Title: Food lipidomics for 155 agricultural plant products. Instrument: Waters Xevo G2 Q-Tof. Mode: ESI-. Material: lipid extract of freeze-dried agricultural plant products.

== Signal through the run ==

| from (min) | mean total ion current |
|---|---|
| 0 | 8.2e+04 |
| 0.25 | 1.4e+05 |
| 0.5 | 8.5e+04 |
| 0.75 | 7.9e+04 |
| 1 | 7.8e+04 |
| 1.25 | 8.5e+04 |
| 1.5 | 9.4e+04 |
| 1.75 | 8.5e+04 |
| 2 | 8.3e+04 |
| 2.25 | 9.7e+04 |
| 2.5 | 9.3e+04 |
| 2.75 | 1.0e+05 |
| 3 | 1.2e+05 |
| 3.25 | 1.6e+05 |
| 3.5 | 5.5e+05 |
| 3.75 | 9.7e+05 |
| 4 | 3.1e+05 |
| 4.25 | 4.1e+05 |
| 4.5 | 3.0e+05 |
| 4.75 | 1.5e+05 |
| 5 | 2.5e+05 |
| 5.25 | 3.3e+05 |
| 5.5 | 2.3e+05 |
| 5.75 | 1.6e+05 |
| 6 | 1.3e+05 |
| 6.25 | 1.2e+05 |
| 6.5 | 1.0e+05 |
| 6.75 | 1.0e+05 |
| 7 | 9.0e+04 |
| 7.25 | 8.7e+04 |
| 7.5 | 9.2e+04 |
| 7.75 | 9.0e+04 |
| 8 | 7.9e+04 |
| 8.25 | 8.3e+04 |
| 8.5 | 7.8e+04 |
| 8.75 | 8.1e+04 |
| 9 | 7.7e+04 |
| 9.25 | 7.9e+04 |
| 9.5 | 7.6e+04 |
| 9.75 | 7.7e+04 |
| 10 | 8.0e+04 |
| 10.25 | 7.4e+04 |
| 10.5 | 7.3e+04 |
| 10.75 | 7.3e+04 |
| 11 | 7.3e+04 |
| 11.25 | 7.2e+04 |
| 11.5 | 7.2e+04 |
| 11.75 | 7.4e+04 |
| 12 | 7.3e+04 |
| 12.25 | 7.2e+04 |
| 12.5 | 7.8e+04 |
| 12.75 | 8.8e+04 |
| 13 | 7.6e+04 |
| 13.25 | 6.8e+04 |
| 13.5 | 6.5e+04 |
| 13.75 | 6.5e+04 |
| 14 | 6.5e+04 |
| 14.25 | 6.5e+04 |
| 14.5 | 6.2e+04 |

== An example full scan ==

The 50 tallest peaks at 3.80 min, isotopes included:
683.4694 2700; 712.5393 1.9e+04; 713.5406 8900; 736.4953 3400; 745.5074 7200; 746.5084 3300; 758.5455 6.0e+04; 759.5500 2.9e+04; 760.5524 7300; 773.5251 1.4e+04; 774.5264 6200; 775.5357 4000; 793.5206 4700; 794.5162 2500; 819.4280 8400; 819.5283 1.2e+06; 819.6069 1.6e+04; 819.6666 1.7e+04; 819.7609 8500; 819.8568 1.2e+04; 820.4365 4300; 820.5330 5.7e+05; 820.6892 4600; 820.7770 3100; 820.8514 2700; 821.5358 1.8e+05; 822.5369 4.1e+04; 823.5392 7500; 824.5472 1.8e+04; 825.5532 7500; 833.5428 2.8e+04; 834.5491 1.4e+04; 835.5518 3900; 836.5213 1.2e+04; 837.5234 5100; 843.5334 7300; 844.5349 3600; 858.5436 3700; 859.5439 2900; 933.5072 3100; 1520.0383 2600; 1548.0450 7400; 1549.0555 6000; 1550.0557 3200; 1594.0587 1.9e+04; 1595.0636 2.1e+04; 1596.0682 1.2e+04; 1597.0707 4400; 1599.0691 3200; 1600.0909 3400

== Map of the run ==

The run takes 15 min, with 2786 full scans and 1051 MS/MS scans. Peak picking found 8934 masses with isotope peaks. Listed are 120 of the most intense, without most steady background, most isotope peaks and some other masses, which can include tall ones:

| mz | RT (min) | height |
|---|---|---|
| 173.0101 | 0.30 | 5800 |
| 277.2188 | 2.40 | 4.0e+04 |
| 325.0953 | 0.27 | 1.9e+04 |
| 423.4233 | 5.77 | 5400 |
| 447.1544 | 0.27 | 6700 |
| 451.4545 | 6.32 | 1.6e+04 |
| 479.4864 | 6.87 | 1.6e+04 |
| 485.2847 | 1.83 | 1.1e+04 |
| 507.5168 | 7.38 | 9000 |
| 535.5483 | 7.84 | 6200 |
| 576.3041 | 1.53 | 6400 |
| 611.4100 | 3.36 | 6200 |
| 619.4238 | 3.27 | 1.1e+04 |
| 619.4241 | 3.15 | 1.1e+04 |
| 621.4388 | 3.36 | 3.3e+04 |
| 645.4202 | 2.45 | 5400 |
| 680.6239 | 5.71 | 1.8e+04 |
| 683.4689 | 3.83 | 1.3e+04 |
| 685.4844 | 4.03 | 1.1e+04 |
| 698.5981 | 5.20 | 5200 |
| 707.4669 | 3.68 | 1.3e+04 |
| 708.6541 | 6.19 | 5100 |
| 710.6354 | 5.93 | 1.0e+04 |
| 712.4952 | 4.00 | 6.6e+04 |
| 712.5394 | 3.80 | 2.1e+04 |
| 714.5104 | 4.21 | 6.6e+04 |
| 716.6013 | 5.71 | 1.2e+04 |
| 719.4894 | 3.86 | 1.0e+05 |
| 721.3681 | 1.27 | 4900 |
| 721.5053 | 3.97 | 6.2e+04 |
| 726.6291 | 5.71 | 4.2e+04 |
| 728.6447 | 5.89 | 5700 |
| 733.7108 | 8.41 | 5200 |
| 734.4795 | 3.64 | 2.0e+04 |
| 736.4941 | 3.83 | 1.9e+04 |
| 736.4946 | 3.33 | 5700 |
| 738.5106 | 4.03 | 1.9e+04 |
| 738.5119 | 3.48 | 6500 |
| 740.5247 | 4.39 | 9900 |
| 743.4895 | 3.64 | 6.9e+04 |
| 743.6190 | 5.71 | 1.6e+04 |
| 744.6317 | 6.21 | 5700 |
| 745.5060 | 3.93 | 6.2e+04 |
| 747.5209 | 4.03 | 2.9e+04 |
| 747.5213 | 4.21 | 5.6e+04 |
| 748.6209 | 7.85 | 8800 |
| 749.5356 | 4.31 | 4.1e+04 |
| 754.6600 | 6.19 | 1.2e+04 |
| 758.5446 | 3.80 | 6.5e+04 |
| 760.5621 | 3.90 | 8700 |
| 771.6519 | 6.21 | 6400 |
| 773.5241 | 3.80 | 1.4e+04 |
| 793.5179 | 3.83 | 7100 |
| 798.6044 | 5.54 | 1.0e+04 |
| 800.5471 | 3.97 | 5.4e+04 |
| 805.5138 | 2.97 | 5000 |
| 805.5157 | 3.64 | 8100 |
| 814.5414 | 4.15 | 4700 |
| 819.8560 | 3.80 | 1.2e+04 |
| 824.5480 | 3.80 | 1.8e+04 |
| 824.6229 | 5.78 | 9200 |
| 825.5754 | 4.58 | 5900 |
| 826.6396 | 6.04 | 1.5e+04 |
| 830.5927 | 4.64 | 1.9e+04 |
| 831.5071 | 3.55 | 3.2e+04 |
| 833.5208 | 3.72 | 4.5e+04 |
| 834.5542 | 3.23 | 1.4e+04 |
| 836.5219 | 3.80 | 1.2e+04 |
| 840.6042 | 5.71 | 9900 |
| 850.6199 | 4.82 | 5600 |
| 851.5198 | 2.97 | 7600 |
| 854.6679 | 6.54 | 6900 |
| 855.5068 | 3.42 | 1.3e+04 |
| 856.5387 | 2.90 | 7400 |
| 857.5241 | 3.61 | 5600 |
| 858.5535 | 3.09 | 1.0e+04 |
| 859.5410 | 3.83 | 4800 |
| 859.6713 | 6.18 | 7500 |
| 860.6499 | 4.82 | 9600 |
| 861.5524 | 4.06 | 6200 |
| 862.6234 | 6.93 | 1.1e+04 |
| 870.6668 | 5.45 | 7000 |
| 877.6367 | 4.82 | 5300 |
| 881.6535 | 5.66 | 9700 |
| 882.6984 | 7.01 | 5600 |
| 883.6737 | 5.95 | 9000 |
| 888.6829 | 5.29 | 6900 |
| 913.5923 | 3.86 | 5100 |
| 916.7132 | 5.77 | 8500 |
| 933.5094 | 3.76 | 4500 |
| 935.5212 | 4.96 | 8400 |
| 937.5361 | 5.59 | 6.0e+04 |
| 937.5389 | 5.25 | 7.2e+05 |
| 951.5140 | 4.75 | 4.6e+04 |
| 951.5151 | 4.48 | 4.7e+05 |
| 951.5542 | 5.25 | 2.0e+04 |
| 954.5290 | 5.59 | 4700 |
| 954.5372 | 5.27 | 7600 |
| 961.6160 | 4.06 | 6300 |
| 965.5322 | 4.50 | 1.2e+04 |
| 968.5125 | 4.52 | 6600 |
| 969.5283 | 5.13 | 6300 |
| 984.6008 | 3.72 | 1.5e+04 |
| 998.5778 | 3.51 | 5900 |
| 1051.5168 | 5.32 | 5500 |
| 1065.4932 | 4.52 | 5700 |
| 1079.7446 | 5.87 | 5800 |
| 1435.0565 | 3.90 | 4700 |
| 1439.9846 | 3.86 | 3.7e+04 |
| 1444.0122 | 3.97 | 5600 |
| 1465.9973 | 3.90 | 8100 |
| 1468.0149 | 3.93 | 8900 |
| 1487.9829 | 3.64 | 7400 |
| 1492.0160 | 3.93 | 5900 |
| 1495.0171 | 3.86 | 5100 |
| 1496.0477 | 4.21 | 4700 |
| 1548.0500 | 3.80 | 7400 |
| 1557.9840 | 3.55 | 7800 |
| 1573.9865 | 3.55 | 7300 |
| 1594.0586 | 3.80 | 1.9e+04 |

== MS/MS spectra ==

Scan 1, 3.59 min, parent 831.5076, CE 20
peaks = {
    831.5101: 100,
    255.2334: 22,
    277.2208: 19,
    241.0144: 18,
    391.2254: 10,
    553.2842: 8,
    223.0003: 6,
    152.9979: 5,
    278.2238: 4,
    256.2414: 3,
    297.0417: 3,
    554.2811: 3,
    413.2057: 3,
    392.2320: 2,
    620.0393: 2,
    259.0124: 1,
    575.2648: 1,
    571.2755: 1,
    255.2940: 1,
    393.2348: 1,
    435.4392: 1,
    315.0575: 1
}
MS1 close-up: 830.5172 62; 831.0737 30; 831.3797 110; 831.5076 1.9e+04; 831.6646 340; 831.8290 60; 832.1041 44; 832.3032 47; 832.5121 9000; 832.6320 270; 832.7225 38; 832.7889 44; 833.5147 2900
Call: Ion C43H76O13P-, likely [M-H]- of C43H77O13P; structure open. Estimated probability 0.99. Likely class: Glycerophospholipids.
Fragment ions: 223.0003 C6H8O7P-; 255.2334 C16H31O2-; 297.0417 C16H9O6-; 575.2648 C27H44O11P-; 831.5101 precursor

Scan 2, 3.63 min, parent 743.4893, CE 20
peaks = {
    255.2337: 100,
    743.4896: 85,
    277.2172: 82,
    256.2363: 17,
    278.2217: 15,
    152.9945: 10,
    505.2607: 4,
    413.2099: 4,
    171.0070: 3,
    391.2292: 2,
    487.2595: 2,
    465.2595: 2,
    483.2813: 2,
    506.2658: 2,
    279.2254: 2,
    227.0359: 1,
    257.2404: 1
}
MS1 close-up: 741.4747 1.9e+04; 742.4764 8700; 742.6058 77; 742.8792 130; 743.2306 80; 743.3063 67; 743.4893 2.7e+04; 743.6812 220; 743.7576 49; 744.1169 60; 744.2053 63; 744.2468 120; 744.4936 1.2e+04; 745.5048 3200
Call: Fragments are those of a phosphatidylglycerol (or its isomer BMP). Mass fits PG 16:0_18:3, C40H73O10P, as [M-H]-. Chain lengths come from the fragments; sn-positions and double-bond positions are open.
Fragment ions: 255.2337 C16H31O2-; 277.2172 C18H29O2-; 505.2607 C24H42O9P-; 743.4896 precursor

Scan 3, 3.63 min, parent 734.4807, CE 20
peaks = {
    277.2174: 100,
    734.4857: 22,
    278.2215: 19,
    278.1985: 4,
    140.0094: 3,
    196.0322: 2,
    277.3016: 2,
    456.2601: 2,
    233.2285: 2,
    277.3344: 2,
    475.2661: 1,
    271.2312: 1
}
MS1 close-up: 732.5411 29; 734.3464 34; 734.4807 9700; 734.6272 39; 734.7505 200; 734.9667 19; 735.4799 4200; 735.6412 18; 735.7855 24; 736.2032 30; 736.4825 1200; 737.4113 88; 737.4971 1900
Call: Ion C41H69NO8P-, likely [M-H]- of C41H70NO8P; structure open. Estimated probability 0.96.
Fragment ions: 277.2174 C18H29O2-; 734.4857 precursor

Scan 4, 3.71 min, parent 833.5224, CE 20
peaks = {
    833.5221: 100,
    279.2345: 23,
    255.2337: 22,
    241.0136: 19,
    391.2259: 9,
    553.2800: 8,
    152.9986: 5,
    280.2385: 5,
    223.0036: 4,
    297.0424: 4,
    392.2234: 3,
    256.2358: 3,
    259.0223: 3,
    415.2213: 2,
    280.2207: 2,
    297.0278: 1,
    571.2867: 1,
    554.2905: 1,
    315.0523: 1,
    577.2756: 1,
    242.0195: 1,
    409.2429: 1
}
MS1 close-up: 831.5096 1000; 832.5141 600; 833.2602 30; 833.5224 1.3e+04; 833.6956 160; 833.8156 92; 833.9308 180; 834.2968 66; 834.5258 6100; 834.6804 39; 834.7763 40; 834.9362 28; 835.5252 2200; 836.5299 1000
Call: PI 16:0_18:2, C43H79O13P, [M-H]-; phosphatidylinositol by its class-specific fragments. Chain lengths come from the fragments; sn-positions and double-bond positions are open.
Fragment ions: 255.2337 C16H31O2-; 259.0223 C6H12O9P-; 279.2345 C18H31O2-; 297.0424 C16H9O6-; 315.0523 C16H11O7-; 392.2234 C22H32O6-•; 553.2800 C25H46O11P-; 571.2867 C25H48O12P-; 577.2756 C27H46O11P-; 833.5221 precursor

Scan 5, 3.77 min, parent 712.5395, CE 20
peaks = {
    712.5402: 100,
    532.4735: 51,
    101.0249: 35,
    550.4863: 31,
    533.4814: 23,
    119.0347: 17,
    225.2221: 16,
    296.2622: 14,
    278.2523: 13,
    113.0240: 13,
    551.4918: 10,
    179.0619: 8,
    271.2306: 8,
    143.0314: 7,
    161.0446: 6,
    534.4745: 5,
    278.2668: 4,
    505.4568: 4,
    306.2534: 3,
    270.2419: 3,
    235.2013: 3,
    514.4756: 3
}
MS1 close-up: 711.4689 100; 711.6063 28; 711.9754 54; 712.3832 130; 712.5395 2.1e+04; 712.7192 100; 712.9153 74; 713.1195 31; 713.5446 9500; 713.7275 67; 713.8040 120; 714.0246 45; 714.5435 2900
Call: Ion C40H74NO9-, likely [M-H]- of C40H75NO9; structure open. Estimated probability 0.98.
Fragment ions: 101.0249 C4H5O3-; 113.0240 C5H5O3-; 119.0347 C4H7O4-; 161.0446 C6H9O5-; 225.2221 C15H29O-; 271.2306 C19H29N-•; 532.4735 C34H62NO3-; 533.4814 C31H65O6-; 534.4745 C30H64NO6-; 550.4863 C34H64NO4-; 712.5402 precursor

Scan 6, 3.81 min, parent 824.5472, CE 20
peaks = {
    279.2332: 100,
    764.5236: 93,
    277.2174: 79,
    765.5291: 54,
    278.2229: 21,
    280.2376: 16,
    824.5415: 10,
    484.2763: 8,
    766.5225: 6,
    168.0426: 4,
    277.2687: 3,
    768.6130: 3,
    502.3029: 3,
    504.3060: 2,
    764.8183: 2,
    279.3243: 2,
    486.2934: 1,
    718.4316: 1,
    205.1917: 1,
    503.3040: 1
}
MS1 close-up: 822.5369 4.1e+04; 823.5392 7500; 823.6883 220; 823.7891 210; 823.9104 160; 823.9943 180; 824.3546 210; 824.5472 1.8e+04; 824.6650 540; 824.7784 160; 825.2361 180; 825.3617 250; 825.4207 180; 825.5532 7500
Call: Level 3: PC 18:2_18:3 | C44H78NO8P | [M+HCOO]-. Double-bond positions are not determined.
Fragment ions: 168.0426 C4H11NO4P-; 277.2174 C18H29O2-; 279.2332 C18H31O2-; 764.5236 C43H75NO8P-; 765.5291 C43H76NO8P-•; 824.5415 precursor

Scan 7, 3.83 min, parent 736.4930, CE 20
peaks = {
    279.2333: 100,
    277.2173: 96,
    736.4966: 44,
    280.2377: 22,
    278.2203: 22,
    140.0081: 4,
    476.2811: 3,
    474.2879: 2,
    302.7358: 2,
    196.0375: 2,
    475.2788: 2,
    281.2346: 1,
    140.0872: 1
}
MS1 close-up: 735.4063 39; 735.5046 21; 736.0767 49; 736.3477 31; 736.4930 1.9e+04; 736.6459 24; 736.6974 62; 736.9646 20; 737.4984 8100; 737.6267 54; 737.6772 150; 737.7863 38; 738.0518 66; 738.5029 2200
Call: Level 3: PE 18:2_18:3 | C41H72NO8P | [M-H]-. Double-bond positions are not determined.
Fragment ions: 277.2173 C18H29O2-; 279.2333 C18H31O2-; 736.4966 precursor

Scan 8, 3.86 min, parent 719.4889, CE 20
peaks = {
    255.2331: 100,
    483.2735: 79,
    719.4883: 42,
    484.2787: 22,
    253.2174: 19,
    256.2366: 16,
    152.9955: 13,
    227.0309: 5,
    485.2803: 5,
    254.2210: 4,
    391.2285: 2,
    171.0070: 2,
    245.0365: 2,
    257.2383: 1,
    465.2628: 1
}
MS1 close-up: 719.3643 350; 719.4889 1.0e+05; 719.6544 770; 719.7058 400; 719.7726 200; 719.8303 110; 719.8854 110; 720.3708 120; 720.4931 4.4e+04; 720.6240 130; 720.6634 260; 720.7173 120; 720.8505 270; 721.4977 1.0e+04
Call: [M-H]- of PG 16:0_16:1, C38H73O10P (rule-based lipid annotation). Double-bond positions are not determined.
Fragment ions: 152.9955 C3H6O5P-; 253.2174 C16H29O2-; 255.2331 C16H31O2-; 483.2735 C22H44O9P-; 719.4883 precursor

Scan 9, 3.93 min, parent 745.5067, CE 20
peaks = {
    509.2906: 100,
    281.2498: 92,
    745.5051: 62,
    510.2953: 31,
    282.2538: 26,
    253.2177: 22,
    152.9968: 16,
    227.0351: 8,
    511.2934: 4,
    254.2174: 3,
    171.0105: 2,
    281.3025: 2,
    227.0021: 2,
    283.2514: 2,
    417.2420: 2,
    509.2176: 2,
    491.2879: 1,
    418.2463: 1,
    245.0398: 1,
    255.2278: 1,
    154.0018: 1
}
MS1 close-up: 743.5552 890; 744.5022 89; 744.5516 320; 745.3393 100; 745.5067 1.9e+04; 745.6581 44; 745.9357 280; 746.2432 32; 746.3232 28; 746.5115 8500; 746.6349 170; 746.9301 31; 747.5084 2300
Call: Lipid: PG 16:1_18:1 (C40H75O10P, [M-H]-). Chain lengths come from the fragments; sn-positions and double-bond positions are open.
Fragment ions: 152.9968 C3H6O5P-; 227.0351 C13H7O4-; 253.2177 C16H29O2-; 281.2498 C18H33O2-; 509.2906 C24H46O9P-; 745.5051 precursor

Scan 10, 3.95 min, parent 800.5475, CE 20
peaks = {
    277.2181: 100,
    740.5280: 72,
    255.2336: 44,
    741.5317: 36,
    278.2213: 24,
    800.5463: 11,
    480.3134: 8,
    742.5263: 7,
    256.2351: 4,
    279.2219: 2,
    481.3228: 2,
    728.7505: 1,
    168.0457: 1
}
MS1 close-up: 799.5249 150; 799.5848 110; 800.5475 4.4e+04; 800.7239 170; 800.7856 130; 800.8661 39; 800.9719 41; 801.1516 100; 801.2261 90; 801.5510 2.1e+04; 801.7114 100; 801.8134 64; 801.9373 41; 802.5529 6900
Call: Fragments are those of a phosphatidylcholine. Mass fits PC 16:0_18:3, C42H78NO8P, as [M+HCOO]-.
Fragment ions: 255.2336 C16H31O2-; 277.2181 C18H29O2-; 480.3134 C23H47NO7P-; 740.5280 C41H75NO8P-; 800.5463 precursor

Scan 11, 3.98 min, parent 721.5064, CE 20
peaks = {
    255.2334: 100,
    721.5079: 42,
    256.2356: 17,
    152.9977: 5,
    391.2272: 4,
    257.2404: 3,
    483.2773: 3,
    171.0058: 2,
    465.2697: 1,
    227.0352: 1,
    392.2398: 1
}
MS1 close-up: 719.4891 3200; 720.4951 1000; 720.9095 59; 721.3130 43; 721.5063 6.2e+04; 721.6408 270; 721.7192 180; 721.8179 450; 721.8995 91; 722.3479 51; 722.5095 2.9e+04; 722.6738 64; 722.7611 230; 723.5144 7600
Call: [M-H]- of PG 16:0_16:0, C38H75O10P; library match, given at the level the spectrum supports.
Fragment ions: 171.0058 C3H8O6P-; 227.0352 C13H7O4-; 255.2334 C16H31O2-; 721.5079 precursor

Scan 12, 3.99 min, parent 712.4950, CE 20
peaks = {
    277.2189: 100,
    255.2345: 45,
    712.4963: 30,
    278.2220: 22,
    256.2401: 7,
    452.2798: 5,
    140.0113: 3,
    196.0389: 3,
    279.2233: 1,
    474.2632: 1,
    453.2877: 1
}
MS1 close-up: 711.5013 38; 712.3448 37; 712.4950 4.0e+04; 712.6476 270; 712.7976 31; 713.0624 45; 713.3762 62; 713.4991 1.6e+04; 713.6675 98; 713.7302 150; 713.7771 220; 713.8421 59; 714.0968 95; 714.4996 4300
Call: Level 3: PE 16:0_18:3 | C39H72NO8P | [M-H]-.
Fragment ions: 255.2345 C16H31O2-; 277.2189 C18H29O2-; 452.2798 C21H43NO7P-; 712.4963 precursor

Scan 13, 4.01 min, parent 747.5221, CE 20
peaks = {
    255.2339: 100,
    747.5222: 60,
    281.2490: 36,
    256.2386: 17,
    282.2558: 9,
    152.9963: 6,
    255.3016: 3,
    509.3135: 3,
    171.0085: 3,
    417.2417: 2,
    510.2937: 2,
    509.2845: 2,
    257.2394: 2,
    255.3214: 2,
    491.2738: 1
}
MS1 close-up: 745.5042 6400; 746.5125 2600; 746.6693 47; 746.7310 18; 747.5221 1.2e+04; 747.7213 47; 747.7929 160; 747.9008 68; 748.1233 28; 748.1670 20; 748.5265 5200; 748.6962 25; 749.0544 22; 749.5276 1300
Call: Fragments are those of a phosphatidylglycerol (or its isomer BMP). Mass fits PG 16:0_18:1, C40H77O10P, as [M-H]-. Chain lengths come from the fragments; sn-positions and double-bond positions are open.
Fragment ions: 152.9963 C3H6O5P-; 255.2339 C16H31O2-; 281.2490 C18H33O2-; 747.5222 precursor

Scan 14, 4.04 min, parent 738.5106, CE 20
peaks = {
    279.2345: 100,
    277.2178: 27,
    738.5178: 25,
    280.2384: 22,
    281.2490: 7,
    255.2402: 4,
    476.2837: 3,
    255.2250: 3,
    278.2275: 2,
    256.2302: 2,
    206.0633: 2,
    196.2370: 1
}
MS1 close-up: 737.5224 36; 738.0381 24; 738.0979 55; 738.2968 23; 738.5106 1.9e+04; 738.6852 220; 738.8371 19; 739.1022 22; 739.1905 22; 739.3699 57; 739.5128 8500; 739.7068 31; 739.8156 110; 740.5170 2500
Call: Ion C41H73NO8P-, likely [M-H]- of C41H74NO8P; structure open. Estimated probability 0.99.
Fragment ions: 277.2178 C18H29O2-; 279.2345 C18H31O2-; 281.2490 C18H33O2-

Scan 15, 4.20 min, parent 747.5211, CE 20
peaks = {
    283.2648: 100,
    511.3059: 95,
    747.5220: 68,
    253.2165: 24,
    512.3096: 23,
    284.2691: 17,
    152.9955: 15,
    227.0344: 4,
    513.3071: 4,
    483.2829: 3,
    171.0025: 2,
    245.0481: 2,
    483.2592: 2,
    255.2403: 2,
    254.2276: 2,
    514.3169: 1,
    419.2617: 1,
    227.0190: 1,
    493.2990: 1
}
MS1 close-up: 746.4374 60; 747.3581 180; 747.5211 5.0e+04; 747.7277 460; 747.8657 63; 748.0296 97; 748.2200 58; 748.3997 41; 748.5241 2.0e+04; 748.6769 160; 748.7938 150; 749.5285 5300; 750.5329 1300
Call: The fragments point to phosphatidylglycerol (or its isomer BMP): PG 16:1_18:0, C40H77O10P, [M-H]-. Chain lengths come from the fragments; sn-positions and double-bond positions are open.
Fragment ions: 152.9955 C3H6O5P-; 253.2165 C16H29O2-; 283.2648 C18H35O2-; 511.3059 C24H48O9P-; 747.5220 precursor

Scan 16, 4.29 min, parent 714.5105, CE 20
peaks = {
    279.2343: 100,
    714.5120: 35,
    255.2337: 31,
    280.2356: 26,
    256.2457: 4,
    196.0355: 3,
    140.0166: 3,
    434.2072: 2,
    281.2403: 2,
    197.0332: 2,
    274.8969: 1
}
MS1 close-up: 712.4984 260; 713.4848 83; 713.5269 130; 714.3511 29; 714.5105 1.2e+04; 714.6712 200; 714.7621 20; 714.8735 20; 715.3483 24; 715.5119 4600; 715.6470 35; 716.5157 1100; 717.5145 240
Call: Ion C39H73NO8P-, likely [M-H]- of C39H74NO8P; structure open. Estimated probability 1.00.
Fragment ions: 255.2337 C16H31O2-; 279.2343 C18H31O2-; 714.5120 precursor

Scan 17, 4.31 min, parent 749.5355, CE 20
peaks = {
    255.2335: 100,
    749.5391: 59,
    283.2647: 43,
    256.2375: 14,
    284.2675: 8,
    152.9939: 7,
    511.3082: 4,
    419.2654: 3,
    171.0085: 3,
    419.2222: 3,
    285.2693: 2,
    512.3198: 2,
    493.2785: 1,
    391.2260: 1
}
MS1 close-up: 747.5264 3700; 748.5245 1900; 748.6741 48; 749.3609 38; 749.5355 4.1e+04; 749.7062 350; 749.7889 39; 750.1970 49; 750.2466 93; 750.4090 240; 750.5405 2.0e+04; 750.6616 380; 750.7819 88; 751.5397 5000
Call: Ion C40H78O10P-, likely [M-H]- of C40H79O10P; structure open. Estimated probability 1.00.
Fragment ions: 255.2335 C16H31O2-; 283.2647 C18H35O2-; 749.5391 precursor

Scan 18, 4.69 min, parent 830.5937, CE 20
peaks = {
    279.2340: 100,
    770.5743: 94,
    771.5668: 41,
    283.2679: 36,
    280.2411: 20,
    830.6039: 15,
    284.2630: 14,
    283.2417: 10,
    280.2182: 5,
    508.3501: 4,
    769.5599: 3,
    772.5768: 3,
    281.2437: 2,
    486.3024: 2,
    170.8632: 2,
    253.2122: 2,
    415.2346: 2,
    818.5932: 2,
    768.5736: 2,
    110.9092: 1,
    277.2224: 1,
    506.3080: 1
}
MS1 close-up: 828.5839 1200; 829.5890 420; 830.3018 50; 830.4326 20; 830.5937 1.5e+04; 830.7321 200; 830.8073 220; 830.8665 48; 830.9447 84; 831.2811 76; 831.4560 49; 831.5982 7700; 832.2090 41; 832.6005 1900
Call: Ion C45H85NO10P-, likely [M+HCOO]- of C44H84NO8P; structure open. Estimated probability 0.99.
Fragment ions: 279.2340 C18H31O2-; 283.2417 C21H31-; 770.5743 C43H81NO8P-

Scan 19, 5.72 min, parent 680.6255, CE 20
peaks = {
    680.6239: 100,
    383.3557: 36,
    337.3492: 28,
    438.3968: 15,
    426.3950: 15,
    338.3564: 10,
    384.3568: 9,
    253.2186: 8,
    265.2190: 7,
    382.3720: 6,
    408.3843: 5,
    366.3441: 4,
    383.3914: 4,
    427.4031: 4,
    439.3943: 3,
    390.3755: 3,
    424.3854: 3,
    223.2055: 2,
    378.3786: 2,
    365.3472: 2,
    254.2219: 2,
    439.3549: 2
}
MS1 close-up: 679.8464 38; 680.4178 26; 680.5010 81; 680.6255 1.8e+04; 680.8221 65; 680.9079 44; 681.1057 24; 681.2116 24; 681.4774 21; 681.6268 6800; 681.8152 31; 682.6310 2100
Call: Ion C42H82NO5-, likely [M-H]- of C42H83NO5; structure open. Estimated probability 0.99.
Fragment ions: 223.2055 C15H27O-; 253.2186 C16H29O2-; 265.2190 C17H29O2-; 337.3492 C23H45O-; 382.3720 C24H48NO2-; 383.3557 C24H47O3-; 383.3914 C25H51O2-; 390.3755 C26H48NO-; 408.3843 C26H50NO2-; 426.3950 C26H52NO3-; 438.3968 C27H52NO3-; 680.6239 precursor

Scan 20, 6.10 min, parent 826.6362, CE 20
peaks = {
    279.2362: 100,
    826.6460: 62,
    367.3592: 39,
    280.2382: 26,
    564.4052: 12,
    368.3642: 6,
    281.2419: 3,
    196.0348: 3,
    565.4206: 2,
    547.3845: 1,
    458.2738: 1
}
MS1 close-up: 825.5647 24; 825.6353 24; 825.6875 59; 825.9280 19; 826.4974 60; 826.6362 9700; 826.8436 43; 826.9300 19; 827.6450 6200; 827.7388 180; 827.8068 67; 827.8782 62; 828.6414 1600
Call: [M-H]- of PE 42:2, C47H90NO8P; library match, given at the level the spectrum supports.
Fragment ions: 367.3592 C24H47O2-

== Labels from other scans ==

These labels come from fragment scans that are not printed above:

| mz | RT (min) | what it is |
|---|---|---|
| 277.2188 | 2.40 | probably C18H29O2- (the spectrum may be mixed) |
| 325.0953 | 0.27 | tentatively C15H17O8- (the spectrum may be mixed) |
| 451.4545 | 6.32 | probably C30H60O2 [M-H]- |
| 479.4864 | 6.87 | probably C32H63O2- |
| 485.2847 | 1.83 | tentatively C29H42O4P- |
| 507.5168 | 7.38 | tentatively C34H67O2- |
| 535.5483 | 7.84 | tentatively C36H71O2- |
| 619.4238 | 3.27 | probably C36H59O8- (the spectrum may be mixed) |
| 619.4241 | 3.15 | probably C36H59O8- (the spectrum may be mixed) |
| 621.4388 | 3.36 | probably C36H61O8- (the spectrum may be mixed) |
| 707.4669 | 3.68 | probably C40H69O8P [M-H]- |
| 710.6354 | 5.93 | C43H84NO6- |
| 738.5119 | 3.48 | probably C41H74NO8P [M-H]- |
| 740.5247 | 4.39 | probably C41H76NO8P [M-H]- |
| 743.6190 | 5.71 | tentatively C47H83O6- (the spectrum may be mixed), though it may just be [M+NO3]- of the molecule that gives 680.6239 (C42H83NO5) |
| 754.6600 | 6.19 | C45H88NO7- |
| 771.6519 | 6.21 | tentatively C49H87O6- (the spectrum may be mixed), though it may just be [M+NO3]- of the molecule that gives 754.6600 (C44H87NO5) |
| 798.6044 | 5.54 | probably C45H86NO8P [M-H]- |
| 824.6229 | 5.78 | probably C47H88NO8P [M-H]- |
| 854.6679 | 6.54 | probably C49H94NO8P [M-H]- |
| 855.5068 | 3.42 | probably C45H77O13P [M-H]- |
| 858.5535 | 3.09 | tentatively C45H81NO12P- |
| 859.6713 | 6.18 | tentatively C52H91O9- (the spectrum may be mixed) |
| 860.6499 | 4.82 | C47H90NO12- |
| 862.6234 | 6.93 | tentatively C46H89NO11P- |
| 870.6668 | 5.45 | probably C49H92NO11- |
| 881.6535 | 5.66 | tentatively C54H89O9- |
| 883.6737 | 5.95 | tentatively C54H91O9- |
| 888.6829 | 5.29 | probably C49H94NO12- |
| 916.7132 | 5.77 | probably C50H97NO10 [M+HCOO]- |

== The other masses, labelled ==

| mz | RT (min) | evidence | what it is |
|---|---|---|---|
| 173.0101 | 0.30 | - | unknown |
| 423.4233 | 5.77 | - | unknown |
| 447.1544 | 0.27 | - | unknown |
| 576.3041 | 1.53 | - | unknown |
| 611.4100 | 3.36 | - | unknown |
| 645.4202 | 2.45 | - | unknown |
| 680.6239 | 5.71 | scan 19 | probably C42H83NO5 [M-H]- |
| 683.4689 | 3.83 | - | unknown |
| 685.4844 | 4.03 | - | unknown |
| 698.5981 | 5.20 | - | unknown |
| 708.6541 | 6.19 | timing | probably [M-H]- of the molecule that gives 754.6600 (C44H87NO5) |
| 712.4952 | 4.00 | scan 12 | PE 16:0_18:3, C39H72NO8P [M-H]- |
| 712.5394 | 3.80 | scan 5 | probably C40H75NO9 [M-H]- |
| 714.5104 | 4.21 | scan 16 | probably C39H74NO8P [M-H]- |
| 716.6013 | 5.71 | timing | probably [M+Cl]- of the molecule that gives 680.6239 (C42H83NO5) |
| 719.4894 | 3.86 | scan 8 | PG 16:0_16:1 or its isomer BMP, C38H73O10P [M-H]- |
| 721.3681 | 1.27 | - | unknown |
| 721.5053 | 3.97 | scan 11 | putatively PG 16:0_16:0 or its isomer BMP, C38H75O10P [M-H]- |
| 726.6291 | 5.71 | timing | probably [M+HCOO]- of the molecule that gives 680.6239 (C42H83NO5) |
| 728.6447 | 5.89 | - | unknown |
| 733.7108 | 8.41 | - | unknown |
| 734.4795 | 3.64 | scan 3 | probably C41H70NO8P [M-H]- |
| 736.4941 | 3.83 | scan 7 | PE 18:2_18:3, C41H72NO8P [M-H]- |
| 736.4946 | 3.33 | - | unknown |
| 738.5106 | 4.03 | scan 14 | probably C41H74NO8P [M-H]- |
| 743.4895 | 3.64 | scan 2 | PG 16:0_18:3 or its isomer BMP, C40H73O10P [M-H]- |
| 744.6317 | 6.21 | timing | probably [M+Cl]- of the molecule that gives 754.6600 (C44H87NO5) |
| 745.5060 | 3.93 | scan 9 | PG 16:1_18:1 or its isomer BMP, C40H75O10P [M-H]- |
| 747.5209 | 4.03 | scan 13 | PG 16:0_18:1 or its isomer BMP, C40H77O10P [M-H]- |
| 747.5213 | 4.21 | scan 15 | PG 16:1_18:0 or its isomer BMP, C40H77O10P [M-H]- |
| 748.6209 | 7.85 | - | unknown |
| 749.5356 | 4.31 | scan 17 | probably C40H79O10P [M-H]- |
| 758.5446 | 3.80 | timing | probably [M+HCOO]- of the molecule that gives 712.5394 (C40H75NO9) |
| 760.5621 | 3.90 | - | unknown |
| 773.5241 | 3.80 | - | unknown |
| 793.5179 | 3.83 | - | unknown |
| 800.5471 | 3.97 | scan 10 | PC 16:0_18:3, C42H78NO8P [M+HCOO]- |
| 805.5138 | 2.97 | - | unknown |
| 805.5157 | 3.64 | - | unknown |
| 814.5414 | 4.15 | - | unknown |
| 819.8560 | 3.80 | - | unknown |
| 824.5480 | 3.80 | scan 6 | PC 18:2_18:3, C44H78NO8P [M+HCOO]- |
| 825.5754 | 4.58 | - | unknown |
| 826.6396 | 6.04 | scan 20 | putatively PE 42:2, C47H90NO8P [M-H]- |
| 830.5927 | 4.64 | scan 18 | probably C44H84NO8P [M+HCOO]- |
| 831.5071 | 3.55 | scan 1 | probably C43H77O13P [M-H]- |
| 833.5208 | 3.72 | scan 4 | PI 16:0_18:2, C43H79O13P [M-H]- |
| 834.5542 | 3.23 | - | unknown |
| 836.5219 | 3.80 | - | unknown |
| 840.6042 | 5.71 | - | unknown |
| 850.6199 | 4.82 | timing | probably [M+Cl]- of the molecule that gives 860.6499 (C46H89NO10) |
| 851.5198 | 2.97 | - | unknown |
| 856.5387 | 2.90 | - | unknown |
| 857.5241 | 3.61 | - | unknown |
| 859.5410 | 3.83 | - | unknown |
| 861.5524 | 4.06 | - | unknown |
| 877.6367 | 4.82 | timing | probably [M+NO3]- of the molecule that gives 860.6499 (C46H89NO10) |
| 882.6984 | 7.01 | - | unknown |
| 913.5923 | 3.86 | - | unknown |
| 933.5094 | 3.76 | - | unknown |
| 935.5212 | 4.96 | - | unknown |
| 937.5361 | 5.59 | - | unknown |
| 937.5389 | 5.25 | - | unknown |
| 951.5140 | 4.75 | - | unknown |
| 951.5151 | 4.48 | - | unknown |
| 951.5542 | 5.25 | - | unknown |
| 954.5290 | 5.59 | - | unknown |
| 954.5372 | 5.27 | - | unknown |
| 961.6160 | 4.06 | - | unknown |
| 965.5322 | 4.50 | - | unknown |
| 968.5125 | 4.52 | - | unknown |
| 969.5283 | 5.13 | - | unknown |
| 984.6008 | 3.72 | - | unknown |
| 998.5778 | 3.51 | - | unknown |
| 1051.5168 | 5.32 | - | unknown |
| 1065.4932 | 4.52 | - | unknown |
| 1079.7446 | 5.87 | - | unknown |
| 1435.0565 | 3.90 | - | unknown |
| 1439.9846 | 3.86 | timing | probably [2M-H]- of the molecule that gives 719.4894 (PG 16:0_16:1 or its isomer BMP) |
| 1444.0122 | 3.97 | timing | probably [2M-H]- of the molecule that gives 721.5053 (putatively PG 16:0_16:0 or its isomer BMP) |
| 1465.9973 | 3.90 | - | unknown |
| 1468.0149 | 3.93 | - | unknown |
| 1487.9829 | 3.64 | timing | probably [2M-H]- of the molecule that gives 743.4895 (PG 16:0_18:3 or its isomer BMP) |
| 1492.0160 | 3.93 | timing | probably [2M-H]- of the molecule that gives 745.5060 (PG 16:1_18:1 or its isomer BMP) |
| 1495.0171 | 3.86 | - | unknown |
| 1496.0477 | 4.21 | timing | probably [2M-H]- of the molecule that gives 747.5213 (PG 16:1_18:0 or its isomer BMP) |
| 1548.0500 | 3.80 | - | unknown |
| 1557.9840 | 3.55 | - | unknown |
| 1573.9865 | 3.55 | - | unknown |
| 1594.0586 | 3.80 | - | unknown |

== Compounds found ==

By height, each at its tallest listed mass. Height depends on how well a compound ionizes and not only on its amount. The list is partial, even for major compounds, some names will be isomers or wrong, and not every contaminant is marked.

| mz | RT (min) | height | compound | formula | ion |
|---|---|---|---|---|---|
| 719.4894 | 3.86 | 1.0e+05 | PG 16:0_16:1 or its isomer BMP | C38H73O10P | [M-H]- |
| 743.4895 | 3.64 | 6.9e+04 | PG 16:0_18:3 or its isomer BMP | C40H73O10P | [M-H]- |
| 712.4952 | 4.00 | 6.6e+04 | PE 16:0_18:3 | C39H72NO8P | [M-H]- |
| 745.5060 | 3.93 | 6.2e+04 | PG 16:1_18:1 or its isomer BMP | C40H75O10P | [M-H]- |
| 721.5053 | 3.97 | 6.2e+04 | putatively PG 16:0_16:0 or its isomer BMP | C38H75O10P | [M-H]- |
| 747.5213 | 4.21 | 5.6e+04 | PG 16:1_18:0 or its isomer BMP | C40H77O10P | [M-H]- |
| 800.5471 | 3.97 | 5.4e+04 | PC 16:0_18:3 | C42H78NO8P | [M+HCOO]- |
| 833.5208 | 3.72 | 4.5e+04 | PI 16:0_18:2 | C43H79O13P | [M-H]- |
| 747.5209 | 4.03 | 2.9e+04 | PG 16:0_18:1 or its isomer BMP | C40H77O10P | [M-H]- |
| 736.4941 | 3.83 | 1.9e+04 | PE 18:2_18:3 | C41H72NO8P | [M-H]- |
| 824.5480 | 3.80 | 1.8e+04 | PC 18:2_18:3 | C44H78NO8P | [M+HCOO]- |
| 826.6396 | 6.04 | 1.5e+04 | putatively PE 42:2 | C47H90NO8P | [M-H]- |